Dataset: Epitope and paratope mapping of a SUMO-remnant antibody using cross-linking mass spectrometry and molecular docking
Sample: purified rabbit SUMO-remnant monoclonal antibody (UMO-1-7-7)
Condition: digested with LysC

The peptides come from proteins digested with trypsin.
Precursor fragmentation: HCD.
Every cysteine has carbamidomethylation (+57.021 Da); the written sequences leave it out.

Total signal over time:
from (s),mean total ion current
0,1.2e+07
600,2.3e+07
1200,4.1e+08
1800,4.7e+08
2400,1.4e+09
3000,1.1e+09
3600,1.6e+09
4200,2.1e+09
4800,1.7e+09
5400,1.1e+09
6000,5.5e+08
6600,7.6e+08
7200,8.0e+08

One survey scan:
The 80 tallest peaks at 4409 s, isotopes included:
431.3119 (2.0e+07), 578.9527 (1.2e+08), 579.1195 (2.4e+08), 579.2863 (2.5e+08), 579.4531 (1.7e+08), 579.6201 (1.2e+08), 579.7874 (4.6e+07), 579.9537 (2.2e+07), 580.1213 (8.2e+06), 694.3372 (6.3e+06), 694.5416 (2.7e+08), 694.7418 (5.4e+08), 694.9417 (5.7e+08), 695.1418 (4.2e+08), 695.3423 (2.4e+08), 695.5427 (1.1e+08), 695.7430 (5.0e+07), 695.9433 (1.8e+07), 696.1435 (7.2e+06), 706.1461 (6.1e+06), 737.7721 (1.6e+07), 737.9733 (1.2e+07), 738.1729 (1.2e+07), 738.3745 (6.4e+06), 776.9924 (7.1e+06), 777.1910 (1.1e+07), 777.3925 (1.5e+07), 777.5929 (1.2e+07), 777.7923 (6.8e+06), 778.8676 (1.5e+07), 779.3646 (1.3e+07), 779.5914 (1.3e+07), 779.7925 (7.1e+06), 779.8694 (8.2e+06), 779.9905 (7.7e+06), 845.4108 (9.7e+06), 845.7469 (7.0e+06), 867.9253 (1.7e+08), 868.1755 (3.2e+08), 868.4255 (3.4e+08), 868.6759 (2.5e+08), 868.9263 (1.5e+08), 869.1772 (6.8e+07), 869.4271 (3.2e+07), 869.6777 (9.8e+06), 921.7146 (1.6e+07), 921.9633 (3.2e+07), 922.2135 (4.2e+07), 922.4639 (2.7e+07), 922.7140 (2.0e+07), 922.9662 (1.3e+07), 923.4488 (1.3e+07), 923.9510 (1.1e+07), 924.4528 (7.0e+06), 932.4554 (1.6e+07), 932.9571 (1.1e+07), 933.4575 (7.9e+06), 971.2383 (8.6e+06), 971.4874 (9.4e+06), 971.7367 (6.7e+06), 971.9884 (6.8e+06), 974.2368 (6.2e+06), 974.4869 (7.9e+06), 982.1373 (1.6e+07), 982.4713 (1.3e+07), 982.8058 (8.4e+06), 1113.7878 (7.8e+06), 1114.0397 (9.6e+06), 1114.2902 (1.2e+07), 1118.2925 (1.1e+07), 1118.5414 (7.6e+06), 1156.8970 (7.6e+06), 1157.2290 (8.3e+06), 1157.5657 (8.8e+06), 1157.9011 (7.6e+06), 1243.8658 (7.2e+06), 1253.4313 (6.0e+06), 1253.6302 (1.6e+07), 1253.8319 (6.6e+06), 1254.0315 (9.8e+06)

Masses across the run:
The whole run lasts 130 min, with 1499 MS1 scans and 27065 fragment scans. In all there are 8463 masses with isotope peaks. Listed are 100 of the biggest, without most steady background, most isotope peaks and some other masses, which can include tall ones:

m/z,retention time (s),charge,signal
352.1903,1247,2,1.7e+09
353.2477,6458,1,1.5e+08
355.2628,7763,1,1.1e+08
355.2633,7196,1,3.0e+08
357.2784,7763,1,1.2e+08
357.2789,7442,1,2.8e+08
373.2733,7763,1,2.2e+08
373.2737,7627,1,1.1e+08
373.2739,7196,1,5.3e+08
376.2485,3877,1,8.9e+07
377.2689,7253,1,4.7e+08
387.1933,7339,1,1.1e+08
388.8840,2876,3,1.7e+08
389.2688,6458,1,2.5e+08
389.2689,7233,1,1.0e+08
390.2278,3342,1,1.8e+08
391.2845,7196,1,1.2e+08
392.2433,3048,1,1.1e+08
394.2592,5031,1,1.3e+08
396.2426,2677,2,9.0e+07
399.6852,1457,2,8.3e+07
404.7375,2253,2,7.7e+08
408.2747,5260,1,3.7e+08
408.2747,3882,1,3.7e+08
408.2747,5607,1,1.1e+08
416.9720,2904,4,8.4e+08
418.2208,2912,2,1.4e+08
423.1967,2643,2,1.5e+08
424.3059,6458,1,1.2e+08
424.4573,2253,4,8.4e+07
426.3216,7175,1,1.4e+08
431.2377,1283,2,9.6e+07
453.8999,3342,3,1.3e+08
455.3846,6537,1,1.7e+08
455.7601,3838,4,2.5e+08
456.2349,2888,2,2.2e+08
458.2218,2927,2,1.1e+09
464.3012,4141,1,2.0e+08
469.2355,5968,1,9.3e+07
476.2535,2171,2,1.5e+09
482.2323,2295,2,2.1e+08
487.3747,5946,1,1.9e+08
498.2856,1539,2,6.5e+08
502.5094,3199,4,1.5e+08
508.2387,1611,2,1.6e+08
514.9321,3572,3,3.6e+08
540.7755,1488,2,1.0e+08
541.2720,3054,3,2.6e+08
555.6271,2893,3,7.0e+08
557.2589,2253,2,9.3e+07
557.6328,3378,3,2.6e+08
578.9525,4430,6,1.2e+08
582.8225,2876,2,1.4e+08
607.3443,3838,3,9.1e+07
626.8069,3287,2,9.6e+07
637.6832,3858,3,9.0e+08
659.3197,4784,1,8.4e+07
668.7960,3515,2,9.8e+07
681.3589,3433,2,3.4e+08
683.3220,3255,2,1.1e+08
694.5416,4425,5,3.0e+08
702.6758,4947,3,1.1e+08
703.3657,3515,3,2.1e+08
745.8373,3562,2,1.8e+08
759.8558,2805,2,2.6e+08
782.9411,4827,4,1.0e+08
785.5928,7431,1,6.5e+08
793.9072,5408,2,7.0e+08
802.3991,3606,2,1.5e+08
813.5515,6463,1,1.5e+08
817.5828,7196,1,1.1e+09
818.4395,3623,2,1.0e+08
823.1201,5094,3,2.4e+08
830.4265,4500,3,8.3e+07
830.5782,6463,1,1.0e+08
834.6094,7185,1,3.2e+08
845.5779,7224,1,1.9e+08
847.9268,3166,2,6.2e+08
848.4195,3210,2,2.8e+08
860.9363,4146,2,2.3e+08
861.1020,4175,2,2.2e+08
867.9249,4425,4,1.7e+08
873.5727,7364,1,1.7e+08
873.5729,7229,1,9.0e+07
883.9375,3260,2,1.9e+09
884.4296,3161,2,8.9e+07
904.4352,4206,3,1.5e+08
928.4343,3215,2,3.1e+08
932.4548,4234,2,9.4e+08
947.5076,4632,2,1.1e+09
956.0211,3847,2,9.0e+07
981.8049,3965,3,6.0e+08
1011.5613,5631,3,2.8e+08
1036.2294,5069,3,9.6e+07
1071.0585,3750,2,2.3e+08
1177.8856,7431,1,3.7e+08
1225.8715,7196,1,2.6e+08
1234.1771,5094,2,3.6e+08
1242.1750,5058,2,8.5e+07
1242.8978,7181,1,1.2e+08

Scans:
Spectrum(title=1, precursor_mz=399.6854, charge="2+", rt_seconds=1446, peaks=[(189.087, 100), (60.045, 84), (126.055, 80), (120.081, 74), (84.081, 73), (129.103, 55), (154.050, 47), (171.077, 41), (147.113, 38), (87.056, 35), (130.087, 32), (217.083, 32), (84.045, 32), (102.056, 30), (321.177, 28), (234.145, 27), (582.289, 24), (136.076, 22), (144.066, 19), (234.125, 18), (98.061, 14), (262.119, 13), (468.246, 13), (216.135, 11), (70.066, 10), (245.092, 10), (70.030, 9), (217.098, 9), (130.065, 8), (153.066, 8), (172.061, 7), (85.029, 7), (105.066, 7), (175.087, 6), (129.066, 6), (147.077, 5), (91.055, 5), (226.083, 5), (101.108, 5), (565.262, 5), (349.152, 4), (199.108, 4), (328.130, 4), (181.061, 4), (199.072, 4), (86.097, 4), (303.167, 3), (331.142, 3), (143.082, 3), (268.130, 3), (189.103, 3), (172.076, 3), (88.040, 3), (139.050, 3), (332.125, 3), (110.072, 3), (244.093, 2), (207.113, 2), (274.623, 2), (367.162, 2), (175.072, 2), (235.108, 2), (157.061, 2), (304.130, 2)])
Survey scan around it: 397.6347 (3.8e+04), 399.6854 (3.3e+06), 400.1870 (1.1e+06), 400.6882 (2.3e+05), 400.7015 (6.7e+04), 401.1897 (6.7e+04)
Matched peaks:
189.087: a2
60.045: a1
120.081: immonium F
84.081: immonium K-NH3
129.103: y1-H2O
147.113: y1
87.056: immonium N
130.087: y1-NH3
217.083: b2
84.045: immonium E-H2O
102.056: immonium E
321.177: y3
234.145: y2
582.289: y5
234.125: NF-CO internal
262.119: NF internal
468.246: y4
216.135: y2-H2O
217.098: FS-H2O internal
147.077: SS-CO internal
226.083: EN-H2O internal
101.108: immonium K
565.262: y5-NH3
349.152: NFS internal
199.072: b2-H2O
303.167: y3-H2O
331.142: NFS-H2O internal
244.093: EN internal
207.113: FS-CO internal
175.072: SS internal
235.108: FS internal
157.061: SS-H2O internal
Top candidate: SENFSSK
Reliability: 0.98
Other candidates: none found

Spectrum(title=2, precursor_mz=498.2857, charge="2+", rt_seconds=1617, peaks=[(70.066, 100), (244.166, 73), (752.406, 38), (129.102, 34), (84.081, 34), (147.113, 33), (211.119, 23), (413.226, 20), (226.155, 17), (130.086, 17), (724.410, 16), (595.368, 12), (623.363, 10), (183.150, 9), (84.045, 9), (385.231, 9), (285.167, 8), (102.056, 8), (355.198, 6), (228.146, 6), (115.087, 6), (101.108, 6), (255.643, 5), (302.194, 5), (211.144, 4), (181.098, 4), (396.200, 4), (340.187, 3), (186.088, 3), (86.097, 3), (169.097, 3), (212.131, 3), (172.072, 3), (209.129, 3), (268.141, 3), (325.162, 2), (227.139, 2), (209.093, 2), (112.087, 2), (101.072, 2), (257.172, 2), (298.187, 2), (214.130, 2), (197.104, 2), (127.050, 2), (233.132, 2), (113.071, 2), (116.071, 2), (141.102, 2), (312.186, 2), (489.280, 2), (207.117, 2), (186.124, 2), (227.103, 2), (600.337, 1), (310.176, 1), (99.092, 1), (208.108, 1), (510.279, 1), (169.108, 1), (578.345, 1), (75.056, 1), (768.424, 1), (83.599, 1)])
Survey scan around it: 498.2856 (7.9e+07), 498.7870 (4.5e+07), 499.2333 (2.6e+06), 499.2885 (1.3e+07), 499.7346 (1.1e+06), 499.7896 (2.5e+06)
Matched peaks:
70.066: immonium P
244.166: y2
752.406: b7
129.102: y1-H2O
84.081: immonium K-NH3
147.113: y1
211.119: b2-NH3
413.226: b4
226.155: y2-H2O
130.086: y1-NH3
724.410: a7
595.368: a6
623.363: b6
183.150: PL-CO internal
84.045: immonium E-H2O
385.231: a4
285.167: b3
102.056: immonium E
355.198: y3-H2O
228.146: b2
101.108: immonium K
255.643: b5++
211.144: PL internal
396.200: b4-NH3
340.187: PLE internal
186.088: GQ internal
86.097: immonium L/I
268.141: b3-NH3
227.139: y2-NH3
209.093: EP-H2O internal
112.087: immonium R-NH3
101.072: immonium Q
257.172: a3
214.130: RG internal
312.186: b6++
489.280: precursor-H2O++
207.117: b4++
227.103: EP internal
510.279: b5
768.424: y7
Top candidate: ARGQPLEPK
Reliability: 0.99
Other candidates: none found

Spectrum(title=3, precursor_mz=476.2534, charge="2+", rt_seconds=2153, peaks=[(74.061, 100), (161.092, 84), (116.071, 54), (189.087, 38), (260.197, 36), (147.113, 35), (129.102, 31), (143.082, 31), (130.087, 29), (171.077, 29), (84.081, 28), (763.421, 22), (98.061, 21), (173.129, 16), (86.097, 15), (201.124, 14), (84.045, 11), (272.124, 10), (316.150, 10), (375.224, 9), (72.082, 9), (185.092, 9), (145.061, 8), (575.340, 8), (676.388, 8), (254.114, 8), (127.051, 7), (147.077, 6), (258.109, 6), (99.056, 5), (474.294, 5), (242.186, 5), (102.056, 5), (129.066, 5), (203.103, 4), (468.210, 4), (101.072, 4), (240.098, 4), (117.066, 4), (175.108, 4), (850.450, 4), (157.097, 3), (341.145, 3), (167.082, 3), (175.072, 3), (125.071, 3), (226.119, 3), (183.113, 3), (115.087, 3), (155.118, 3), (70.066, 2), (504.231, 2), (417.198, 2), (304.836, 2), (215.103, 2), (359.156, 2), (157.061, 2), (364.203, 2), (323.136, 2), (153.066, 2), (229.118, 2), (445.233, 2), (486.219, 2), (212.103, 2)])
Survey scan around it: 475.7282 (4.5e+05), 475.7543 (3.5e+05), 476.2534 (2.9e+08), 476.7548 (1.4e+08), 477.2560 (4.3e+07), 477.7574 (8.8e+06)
Matched peaks:
74.061: a1
161.092: a2
189.087: b2
260.197: y2
147.113: y1
129.102: y1-H2O
130.087: y1-NH3
171.077: b2-H2O
84.081: immonium K-NH3
763.421: y7
173.129: TV-CO internal
86.097: immonium L/I
201.124: TV internal
316.150: TVD internal
375.224: y3
72.082: immonium V
185.092: TT-H2O internal
575.340: y5
676.388: y6
147.077: SS-CO internal
258.109: b3-H2O
474.294: y4
242.186: y2-H2O
203.103: TT internal
175.108: TT-CO internal
850.450: y8
175.072: SS internal
183.113: TV-H2O internal
417.198: TTVD internal
215.103: VD internal
359.156: b4-H2O
157.061: SS-H2O internal
229.118: DL internal
Top candidate: TSSTTVDLK
Reliability: 0.99
Other candidates: none found

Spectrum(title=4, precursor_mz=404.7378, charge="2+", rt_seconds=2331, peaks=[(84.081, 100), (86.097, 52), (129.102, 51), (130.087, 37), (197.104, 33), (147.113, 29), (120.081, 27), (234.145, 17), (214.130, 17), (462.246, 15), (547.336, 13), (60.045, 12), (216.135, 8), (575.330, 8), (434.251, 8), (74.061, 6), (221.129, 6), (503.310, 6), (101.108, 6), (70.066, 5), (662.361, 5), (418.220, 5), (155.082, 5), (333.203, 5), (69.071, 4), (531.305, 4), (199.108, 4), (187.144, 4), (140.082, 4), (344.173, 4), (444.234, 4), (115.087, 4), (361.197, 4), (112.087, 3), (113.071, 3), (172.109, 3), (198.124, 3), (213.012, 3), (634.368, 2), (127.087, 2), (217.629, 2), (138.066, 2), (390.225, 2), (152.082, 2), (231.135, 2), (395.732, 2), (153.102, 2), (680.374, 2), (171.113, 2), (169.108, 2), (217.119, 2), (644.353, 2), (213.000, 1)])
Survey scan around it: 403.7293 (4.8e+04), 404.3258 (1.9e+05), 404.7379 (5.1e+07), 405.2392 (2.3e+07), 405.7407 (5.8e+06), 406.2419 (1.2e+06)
Matched peaks:
84.081: immonium K-NH3
86.097: immonium L/I
129.102: y1-H2O
130.087: y1-NH3
197.104: b2-NH3
147.113: y1
120.081: immonium F
234.145: y2
214.130: b2
462.246: b4
547.336: a5
60.045: immonium S
216.135: y2-H2O
575.330: b5
434.251: a4
74.061: immonium T
101.108: immonium K
662.361: b6
333.203: a3
344.173: b3-NH3
444.234: b4-H2O
361.197: b3
112.087: immonium R-NH3
634.368: a6
395.732: precursor-H2O++
217.119: y2-NH3
644.353: b6-H2O
Top candidate: GRFTISK
Reliability: 0.95
Other candidates: none found

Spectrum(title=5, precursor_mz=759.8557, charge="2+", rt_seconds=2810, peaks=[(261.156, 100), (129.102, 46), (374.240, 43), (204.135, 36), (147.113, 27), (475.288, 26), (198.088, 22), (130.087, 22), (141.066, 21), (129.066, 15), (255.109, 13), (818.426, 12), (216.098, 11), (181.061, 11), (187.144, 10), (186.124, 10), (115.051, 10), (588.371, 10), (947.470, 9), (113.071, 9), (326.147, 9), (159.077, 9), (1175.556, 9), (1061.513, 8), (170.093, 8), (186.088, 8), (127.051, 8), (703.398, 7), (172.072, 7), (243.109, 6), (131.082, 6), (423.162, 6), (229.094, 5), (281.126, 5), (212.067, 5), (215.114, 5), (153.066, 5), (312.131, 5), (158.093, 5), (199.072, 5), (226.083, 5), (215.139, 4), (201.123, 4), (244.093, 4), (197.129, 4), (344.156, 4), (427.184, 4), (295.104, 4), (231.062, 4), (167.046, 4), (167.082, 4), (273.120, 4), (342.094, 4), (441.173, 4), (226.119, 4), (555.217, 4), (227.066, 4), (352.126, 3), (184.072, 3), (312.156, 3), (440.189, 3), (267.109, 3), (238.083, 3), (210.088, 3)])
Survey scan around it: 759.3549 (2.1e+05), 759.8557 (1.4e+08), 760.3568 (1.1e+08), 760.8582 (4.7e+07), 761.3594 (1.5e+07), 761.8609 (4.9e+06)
Matched peaks:
261.156: y3
129.102: y1-H2O
374.240: y4
204.135: y2
147.113: y1
475.288: y5
198.088: TN-H2O internal
130.087: y1-NH3
141.066: GT-H2O internal
129.066: b2
255.109: GTN-H2O internal
818.426: y8
216.098: TN internal
187.144: LT-CO internal
186.124: y2-H2O
115.051: GG internal
588.371: y6
947.470: y9
326.147: b5-H2O
159.077: GT internal
1175.556: y11
1061.513: y10
186.088: b3
703.398: y7
172.072: GGG internal
243.109: b4
131.082: GT-CO internal
229.094: NN internal
215.114: a4
158.093: a3
226.083: NE-H2O internal
215.139: LT internal
244.093: NE internal
197.129: LT-H2O internal
344.156: b5
231.062: DD internal
273.120: GTN internal
441.173: b6-NH3
555.217: b7-NH3
440.189: b6-H2O
Top candidate: AGGGTNNEDDLTLGGK
Reliability: 0.99
Other candidates: none found

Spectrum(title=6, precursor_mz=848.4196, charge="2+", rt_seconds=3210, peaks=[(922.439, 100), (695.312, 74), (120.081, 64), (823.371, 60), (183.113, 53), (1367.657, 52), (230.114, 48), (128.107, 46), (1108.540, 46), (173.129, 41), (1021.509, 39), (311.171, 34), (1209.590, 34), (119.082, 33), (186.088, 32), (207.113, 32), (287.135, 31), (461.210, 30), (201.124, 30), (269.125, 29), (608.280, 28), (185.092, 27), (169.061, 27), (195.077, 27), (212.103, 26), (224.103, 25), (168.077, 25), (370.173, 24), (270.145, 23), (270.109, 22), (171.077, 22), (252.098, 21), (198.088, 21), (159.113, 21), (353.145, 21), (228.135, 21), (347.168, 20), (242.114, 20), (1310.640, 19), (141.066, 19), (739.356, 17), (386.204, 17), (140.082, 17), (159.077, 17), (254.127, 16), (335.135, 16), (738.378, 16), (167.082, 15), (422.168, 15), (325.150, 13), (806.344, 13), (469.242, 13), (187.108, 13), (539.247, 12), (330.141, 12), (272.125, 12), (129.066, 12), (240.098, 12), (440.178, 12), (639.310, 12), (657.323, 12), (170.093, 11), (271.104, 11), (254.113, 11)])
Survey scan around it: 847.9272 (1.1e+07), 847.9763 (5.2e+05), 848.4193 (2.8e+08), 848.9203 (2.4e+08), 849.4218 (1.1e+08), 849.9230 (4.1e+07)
Matched peaks:
922.439: y8
695.312: y6
120.081: immonium F
823.371: y7
183.113: b2-H2O
1367.657: y13
230.114: TQ internal
1108.540: y10
173.129: a2
1021.509: y9
311.171: b3-H2O
1209.590: y11
186.088: QG internal
287.135: TQG internal
461.210: y4
201.124: b2
269.125: TQG-H2O internal
608.280: y5
212.103: TQ-H2O internal
159.113: SV-CO internal
228.135: VQ internal
347.168: y3
1310.640: y12
141.066: GT-H2O internal
739.356: y14-H2O++
386.204: b4
159.077: GT internal
806.344: y7-NH3
469.242: b5-H2O
187.108: SV internal
330.141: y3-NH3
657.323: b7-H2O
Top candidate: VTQGTTSVVQSFNRGD
Reliability: 0.99
Other candidates: none found

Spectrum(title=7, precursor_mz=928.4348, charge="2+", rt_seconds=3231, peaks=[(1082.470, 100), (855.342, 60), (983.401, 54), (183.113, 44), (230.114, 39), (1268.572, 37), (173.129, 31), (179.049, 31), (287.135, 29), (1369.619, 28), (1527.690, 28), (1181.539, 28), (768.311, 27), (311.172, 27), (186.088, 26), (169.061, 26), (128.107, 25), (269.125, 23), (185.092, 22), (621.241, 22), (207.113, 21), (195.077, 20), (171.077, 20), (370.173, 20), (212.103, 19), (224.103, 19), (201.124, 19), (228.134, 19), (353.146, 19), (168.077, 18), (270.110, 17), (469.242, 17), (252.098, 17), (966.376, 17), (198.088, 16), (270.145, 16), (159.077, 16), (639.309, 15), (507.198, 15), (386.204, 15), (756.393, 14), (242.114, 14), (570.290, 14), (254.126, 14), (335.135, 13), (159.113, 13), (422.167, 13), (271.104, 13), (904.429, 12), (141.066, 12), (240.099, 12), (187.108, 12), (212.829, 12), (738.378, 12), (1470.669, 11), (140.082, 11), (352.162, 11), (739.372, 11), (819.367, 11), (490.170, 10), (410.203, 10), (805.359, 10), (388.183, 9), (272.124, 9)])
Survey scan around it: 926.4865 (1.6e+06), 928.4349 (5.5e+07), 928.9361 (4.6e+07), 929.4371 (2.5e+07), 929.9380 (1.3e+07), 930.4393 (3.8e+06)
Against scan 6, this peptide measures about 160.03 Da heavier. The peaks in common include scan 6's b2 and b4. Shifted by that mass: scan 6's y3 to 507.198 (y4 here), y4 to 621.241 (y5 here), y5 to 768.311 (y6 here), y6 to 855.342 (y7 here), y7 to 983.401 (y8 here).
Matched peaks:
1082.470: y9
855.342: y7
983.401: y8
183.113: b2-H2O
230.114: TQ internal
1268.572: y11
173.129: a2
179.049: y1
287.135: TQG internal
1369.619: y12
1527.690: y14
1181.539: y10
768.311: y6
311.172: b3-H2O
186.088: QG internal
269.125: TQG-H2O internal
621.241: y5
212.103: TQ-H2O internal
201.124: b2
228.134: VQ internal
469.242: b5-H2O
966.376: y8-NH3
159.077: GT internal
507.198: y4
386.204: b4
756.393: b8-H2O
570.290: b6-H2O
159.113: SV-CO internal
141.066: GT-H2O internal
187.108: SV internal
1470.669: y13
819.367: y15-H2O++
490.170: y4-NH3
388.183: TQGT internal
Top candidate: VTQGTTSVVQSFNRGDC
Reliability: 0.99
Other candidates: none found

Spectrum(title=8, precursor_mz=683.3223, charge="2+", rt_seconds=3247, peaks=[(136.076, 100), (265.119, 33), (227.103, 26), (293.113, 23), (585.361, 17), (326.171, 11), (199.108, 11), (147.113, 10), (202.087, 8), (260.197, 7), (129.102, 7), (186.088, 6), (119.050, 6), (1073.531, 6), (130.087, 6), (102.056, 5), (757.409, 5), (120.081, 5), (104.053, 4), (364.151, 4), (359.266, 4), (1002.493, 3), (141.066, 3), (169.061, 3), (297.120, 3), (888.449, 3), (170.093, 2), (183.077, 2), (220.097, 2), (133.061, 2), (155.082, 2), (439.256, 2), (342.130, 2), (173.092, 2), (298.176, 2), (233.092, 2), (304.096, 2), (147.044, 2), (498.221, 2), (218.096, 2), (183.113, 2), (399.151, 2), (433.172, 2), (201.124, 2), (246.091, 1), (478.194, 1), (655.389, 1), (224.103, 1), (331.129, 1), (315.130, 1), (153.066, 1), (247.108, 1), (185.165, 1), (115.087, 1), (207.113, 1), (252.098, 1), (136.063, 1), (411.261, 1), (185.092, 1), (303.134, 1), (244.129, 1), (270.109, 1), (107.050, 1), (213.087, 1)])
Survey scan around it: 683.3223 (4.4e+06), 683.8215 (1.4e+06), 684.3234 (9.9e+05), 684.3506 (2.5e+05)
Matched peaks:
136.076: immonium Y
265.119: a2
227.103: PE internal
293.113: b2
585.361: y5
326.171: PEV internal
199.108: PE-CO internal
147.113: y1
260.197: y2
129.102: y1-H2O
186.088: AN internal
1073.531: y10
130.087: y1-NH3
102.056: immonium E
757.409: y7
104.053: immonium M
364.151: b3
359.266: y3
1002.493: y9
297.120: EAN-H2O internal
888.449: y8
439.256: PEVL internal
342.130: DPE internal
304.096: MGD internal
218.096: NM-CO internal
399.151: GDPE internal
246.091: NM internal
478.194: b4
315.130: EAN internal
185.092: DP-CO internal
270.109: GDP internal
213.087: DP internal
Top candidate: YEANMGDPEVLK
Reliability: 0.99
Other candidates: none found

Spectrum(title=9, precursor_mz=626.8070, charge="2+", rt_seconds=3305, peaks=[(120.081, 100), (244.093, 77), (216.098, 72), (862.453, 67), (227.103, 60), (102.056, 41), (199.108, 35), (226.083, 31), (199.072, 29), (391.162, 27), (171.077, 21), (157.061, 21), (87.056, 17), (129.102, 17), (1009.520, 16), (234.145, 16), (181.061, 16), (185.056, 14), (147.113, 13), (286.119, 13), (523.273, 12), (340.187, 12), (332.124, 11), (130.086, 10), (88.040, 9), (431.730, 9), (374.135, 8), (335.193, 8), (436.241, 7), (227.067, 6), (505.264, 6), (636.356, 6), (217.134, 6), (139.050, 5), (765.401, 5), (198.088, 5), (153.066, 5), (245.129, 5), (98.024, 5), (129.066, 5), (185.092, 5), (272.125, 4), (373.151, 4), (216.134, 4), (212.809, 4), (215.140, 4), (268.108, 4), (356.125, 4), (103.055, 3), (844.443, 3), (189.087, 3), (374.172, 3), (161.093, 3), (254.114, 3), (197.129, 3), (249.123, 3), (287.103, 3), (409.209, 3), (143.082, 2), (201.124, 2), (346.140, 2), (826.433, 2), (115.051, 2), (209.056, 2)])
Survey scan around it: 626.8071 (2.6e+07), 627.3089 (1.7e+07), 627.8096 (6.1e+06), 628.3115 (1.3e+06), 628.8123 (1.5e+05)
Matched peaks:
120.081: immonium F
244.093: b2
216.098: a2
862.453: y8
227.103: PE internal
102.056: immonium E
199.108: PE-CO internal
226.083: b2-H2O
391.162: b3
171.077: ST-H2O internal
87.056: a1
129.102: y1-H2O
1009.520: y9
234.145: y2
147.113: y1
523.273: y5
340.187: PEI internal
130.086: y1-NH3
431.730: y8++
374.135: b3-NH3
335.193: y3
436.241: y4
227.067: b2-NH3
505.264: y9++
636.356: y6
217.134: FP-CO internal
765.401: y7
245.129: FP internal
373.151: b3-H2O
216.134: y2-H2O
844.443: y8-H2O
189.087: ST internal
374.172: EFP internal
161.093: ST-CO internal
201.124: IS internal
Top candidate: NEFPEISTTSK
Reliability: 0.99
Other candidates: none found

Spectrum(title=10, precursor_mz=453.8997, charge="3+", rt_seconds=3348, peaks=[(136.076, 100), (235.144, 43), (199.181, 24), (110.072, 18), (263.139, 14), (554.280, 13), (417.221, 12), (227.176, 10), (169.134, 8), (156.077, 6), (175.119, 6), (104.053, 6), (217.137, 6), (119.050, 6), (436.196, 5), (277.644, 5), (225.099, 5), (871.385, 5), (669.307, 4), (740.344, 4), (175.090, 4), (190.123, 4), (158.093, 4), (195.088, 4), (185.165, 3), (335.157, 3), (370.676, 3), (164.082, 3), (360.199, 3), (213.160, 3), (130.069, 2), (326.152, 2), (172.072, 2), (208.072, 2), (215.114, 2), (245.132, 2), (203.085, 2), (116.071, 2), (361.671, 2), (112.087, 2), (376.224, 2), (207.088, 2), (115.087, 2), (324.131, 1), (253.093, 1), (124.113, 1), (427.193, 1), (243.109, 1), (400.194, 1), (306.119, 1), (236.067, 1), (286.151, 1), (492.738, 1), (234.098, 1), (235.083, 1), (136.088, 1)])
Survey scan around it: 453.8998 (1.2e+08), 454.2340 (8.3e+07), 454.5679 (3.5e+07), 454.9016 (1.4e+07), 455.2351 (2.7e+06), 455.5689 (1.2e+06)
Matched peaks:
136.076: immonium Y
235.144: a2
199.181: LI-CO internal
110.072: immonium H
263.139: b2
554.280: y6
417.221: y5
227.176: LI internal
175.119: y1
104.053: immonium M
436.196: y9++
277.644: y6++
225.099: N[Deamidated]H-CO internal
871.385: y9
669.307: y7
740.344: y8
175.090: MA-CO internal
158.093: y1-NH3
195.088: HG internal
185.165: VL-CO internal
335.157: y7++
370.676: y8++
360.199: y4
213.160: VL internal
172.072: GGG internal
245.132: b2-H2O
203.085: MA internal
112.087: immonium R-NH3
376.224: b3
324.131: AN[Deamidated]H internal
253.093: N[Deamidated]H internal
243.109: GGGA internal
400.194: y5-NH3
286.151: y3-NH3
492.738: y10++
Top candidate: YVLIMAN[Deamidated]HGGGAR
Reliability: 0.99
Other candidates: none found

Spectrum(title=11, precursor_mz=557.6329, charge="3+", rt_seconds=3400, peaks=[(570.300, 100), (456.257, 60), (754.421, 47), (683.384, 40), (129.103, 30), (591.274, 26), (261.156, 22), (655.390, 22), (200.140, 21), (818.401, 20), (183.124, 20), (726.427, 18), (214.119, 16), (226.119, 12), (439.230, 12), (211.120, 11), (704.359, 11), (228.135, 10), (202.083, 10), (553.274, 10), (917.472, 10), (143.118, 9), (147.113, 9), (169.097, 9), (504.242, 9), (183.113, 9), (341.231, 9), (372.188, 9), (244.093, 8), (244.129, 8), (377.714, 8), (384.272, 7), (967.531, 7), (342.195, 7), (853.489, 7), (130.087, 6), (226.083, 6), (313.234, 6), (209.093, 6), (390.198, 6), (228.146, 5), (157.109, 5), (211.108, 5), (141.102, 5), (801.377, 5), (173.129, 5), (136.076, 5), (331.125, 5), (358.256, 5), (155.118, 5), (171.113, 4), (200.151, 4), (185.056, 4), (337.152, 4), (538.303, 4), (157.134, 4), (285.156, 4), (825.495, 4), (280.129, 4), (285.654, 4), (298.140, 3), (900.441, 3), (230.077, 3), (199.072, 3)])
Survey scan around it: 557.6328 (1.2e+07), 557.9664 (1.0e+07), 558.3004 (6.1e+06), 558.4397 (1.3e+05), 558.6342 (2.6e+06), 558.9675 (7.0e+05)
Matched peaks:
570.300: b5
456.257: b4
754.421: b7
683.384: b6
129.103: y1-H2O
591.274: y5
261.156: y2
655.390: a6
200.140: NL-CO internal
818.401: y7
726.427: a7
214.119: VN internal
439.230: b4-NH3
211.120: b2-NH3
704.359: y6
228.135: NL internal
202.083: SN internal
553.274: b5-NH3
917.472: y8
143.118: AV-CO internal
147.113: y1
504.242: y4
341.231: b3
372.188: y3-H2O
244.093: NE internal
244.129: y2-NH3
377.714: b7++
967.531: b9
342.195: b6++
853.489: b8
130.087: y1-NH3
226.083: NE-H2O internal
313.234: a3
390.198: y3
228.146: b2
801.377: y7-NH3
331.125: SNE internal
171.113: AV internal
200.151: a2
285.156: AVN internal
825.495: a8
285.654: b5++
900.441: y8-NH3
230.077: DN internal
Top candidate: RAIDNLAVNLSNENK
Reliability: 0.99
Other candidates: none found

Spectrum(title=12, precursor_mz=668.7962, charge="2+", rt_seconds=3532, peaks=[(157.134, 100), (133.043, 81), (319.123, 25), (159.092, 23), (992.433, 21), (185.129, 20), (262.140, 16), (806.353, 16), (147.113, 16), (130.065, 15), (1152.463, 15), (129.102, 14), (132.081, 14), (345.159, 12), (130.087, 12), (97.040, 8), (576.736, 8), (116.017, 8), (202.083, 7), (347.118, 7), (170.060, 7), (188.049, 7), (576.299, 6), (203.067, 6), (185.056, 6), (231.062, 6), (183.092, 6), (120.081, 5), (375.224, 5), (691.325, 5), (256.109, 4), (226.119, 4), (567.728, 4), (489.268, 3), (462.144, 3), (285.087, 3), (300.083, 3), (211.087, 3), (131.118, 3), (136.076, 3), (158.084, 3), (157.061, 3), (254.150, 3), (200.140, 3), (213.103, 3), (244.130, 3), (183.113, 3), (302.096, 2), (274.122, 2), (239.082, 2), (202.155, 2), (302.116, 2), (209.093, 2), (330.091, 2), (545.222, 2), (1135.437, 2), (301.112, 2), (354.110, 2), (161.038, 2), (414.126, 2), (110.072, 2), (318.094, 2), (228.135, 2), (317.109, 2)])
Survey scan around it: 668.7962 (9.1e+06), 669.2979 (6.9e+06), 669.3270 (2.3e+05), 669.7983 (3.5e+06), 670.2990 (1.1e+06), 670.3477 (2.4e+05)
Matched peaks:
157.134: a2
133.043: immonium C(cam)
319.123: CW-CO internal
159.092: immonium W
992.433: y8
185.129: b2
262.140: y2
806.353: y7
147.113: y1
1152.463: y9
129.102: y1-H2O
345.159: b3
130.087: y1-NH3
576.736: y9++
202.083: SN internal
347.118: CW internal
576.299: y5
203.067: DS internal
185.056: DS-H2O internal
231.062: DD internal
375.224: y3
691.325: y6
567.728: y9-H2O++
489.268: y4
462.144: CWD internal
300.083: DDS-H2O internal
200.140: NL-CO internal
244.130: y2-H2O
274.122: IC internal
302.116: WD internal
1135.437: y9-NH3
318.094: DDS internal
228.135: NL internal
317.109: DSN internal
Top candidate: AICWDDSNLDK
Reliability: 0.99
Other candidates: none found

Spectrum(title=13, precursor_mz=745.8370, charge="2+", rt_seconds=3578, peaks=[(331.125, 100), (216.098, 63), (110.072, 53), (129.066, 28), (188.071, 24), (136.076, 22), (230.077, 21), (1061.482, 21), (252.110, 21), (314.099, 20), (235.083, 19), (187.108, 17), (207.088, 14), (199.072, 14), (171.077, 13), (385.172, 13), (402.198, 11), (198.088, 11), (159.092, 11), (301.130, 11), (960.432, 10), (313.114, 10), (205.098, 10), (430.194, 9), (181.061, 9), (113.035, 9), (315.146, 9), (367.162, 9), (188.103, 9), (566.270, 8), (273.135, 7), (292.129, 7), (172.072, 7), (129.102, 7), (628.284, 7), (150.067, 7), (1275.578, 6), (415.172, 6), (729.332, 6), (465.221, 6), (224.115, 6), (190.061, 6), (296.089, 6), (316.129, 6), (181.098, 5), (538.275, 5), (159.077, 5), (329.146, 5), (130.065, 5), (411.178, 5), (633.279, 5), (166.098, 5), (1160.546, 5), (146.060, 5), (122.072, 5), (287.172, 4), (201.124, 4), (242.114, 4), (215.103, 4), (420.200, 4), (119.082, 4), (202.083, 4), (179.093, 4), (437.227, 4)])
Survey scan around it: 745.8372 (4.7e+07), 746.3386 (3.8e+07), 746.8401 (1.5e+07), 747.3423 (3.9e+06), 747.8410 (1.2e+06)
Matched peaks:
331.125: b3
216.098: b2
110.072: immonium H
136.076: immonium Y
230.077: ND internal
1061.482: y9
252.110: NH internal
314.099: b3-NH3
187.108: DV-CO internal
199.072: b2-NH3
402.198: a4
198.088: b2-H2O
159.092: immonium W
301.130: HY internal
960.432: y8
313.114: b3-H2O
205.098: y1
430.194: b4
315.146: y2-H2O
188.103: a2
273.135: HY-CO internal
292.129: YQ internal
1275.578: y11
415.172: NHY internal
224.115: NH-CO internal
316.129: y2-NH3
159.077: TG internal
329.146: NDV internal
633.279: y4
1160.546: y10
201.124: VT internal
215.103: DV internal
202.083: ND-CO internal
Top candidate: TNDVTGGVNHYQW
Reliability: 0.99
Other candidates: none found

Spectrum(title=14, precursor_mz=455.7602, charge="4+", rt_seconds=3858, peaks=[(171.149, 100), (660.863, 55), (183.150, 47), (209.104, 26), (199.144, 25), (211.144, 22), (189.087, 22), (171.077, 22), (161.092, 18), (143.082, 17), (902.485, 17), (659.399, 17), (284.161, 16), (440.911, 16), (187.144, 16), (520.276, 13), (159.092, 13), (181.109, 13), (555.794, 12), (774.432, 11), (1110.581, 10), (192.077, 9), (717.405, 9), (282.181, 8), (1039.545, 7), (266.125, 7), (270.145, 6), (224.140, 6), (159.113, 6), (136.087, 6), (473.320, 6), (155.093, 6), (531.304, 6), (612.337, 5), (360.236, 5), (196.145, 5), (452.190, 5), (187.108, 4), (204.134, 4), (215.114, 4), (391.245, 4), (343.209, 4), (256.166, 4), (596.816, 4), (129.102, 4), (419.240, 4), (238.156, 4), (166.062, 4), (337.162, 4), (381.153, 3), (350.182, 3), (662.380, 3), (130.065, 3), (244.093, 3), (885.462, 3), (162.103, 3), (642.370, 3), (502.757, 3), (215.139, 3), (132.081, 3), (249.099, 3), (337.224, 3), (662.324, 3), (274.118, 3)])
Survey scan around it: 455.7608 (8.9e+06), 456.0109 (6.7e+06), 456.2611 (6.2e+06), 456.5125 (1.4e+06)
Matched peaks:
171.149: a2
660.863: y11++
183.150: LP-CO internal
209.104: AH internal
199.144: b2
211.144: LP internal
189.087: ST internal
171.077: ST-H2O internal
161.092: ST-CO internal
902.485: y7
659.399: y5
440.911: y11+++
187.144: TL-CO internal
520.276: y8++
159.092: immonium W
181.109: AH-CO internal
555.794: y9++
774.432: y6
1110.581: y9
717.405: y12++
282.181: PIA internal
1039.545: y8
266.125: HQ internal
473.320: y4
612.337: y10++
360.236: y3
452.190: AHQD internal
187.108: y2-NH3
204.134: y2
343.209: y3-NH3
129.102: y1-H2O
419.240: PIAH internal
337.162: AHQ internal
381.153: HQD internal
244.093: QD internal
885.462: y7-NH3
642.370: y5-NH3
215.139: TL internal
662.324: PIAHQD internal
Top candidate: VVSTLPIAHQDWLRGK
Reliability: 0.99
Other candidates: none found

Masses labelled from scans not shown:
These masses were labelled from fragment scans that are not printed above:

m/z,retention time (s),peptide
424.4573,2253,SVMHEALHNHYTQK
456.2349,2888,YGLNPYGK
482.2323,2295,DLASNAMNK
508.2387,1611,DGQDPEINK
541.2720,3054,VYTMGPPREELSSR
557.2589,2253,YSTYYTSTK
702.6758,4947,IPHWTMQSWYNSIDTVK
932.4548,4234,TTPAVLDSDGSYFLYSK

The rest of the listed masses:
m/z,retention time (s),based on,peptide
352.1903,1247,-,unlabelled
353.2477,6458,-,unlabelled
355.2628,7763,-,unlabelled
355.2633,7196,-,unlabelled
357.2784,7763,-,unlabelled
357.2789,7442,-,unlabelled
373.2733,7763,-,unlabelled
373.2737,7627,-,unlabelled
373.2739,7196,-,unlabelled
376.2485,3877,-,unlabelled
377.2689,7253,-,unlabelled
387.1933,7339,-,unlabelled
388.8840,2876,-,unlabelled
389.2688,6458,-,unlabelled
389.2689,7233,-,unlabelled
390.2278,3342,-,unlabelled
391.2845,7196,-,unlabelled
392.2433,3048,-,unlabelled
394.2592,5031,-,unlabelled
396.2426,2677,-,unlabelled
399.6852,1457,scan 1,SENFSSK
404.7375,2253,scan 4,GRFTISK
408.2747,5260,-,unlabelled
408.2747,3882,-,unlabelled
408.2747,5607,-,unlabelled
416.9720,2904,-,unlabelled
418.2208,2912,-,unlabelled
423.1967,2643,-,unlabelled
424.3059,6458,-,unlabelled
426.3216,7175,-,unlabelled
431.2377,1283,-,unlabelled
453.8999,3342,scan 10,YVLIMAN[Deamidated]HGGGAR
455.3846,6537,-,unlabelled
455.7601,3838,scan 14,VVSTLPIAHQDWLRGK
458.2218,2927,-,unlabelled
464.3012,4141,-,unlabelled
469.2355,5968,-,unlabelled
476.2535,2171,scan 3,TSSTTVDLK
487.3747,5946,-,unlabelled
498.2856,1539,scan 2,ARGQPLEPK
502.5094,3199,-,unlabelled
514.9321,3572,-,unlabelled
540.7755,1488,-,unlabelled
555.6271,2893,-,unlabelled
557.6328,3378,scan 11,RAIDNLAVNLSNENK
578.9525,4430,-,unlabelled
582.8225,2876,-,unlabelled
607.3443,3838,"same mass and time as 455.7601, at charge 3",VVSTLPIAHQDWLRGK
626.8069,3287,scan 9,NEFPEISTTSK
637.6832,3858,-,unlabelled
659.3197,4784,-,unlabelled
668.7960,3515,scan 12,AICWDDSNLDK
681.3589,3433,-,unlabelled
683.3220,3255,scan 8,YEANMGDPEVLK
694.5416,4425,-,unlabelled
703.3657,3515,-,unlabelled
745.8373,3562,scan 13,TNDVTGGVNHYQW
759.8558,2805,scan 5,AGGGTNNEDDLTLGGK
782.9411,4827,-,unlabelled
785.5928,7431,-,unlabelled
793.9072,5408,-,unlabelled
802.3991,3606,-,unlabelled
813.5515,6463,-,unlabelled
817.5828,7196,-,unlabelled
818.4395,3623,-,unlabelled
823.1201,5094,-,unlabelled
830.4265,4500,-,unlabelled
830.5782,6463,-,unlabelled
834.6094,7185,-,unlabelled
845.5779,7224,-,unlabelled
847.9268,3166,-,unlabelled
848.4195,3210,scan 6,VTQGTTSVVQSFNRGD
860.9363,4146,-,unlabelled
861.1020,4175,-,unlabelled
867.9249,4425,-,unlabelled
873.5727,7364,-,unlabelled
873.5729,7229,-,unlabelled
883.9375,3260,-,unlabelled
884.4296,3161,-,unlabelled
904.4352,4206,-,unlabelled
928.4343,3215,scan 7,VTQGTTSVVQSFNRGDC
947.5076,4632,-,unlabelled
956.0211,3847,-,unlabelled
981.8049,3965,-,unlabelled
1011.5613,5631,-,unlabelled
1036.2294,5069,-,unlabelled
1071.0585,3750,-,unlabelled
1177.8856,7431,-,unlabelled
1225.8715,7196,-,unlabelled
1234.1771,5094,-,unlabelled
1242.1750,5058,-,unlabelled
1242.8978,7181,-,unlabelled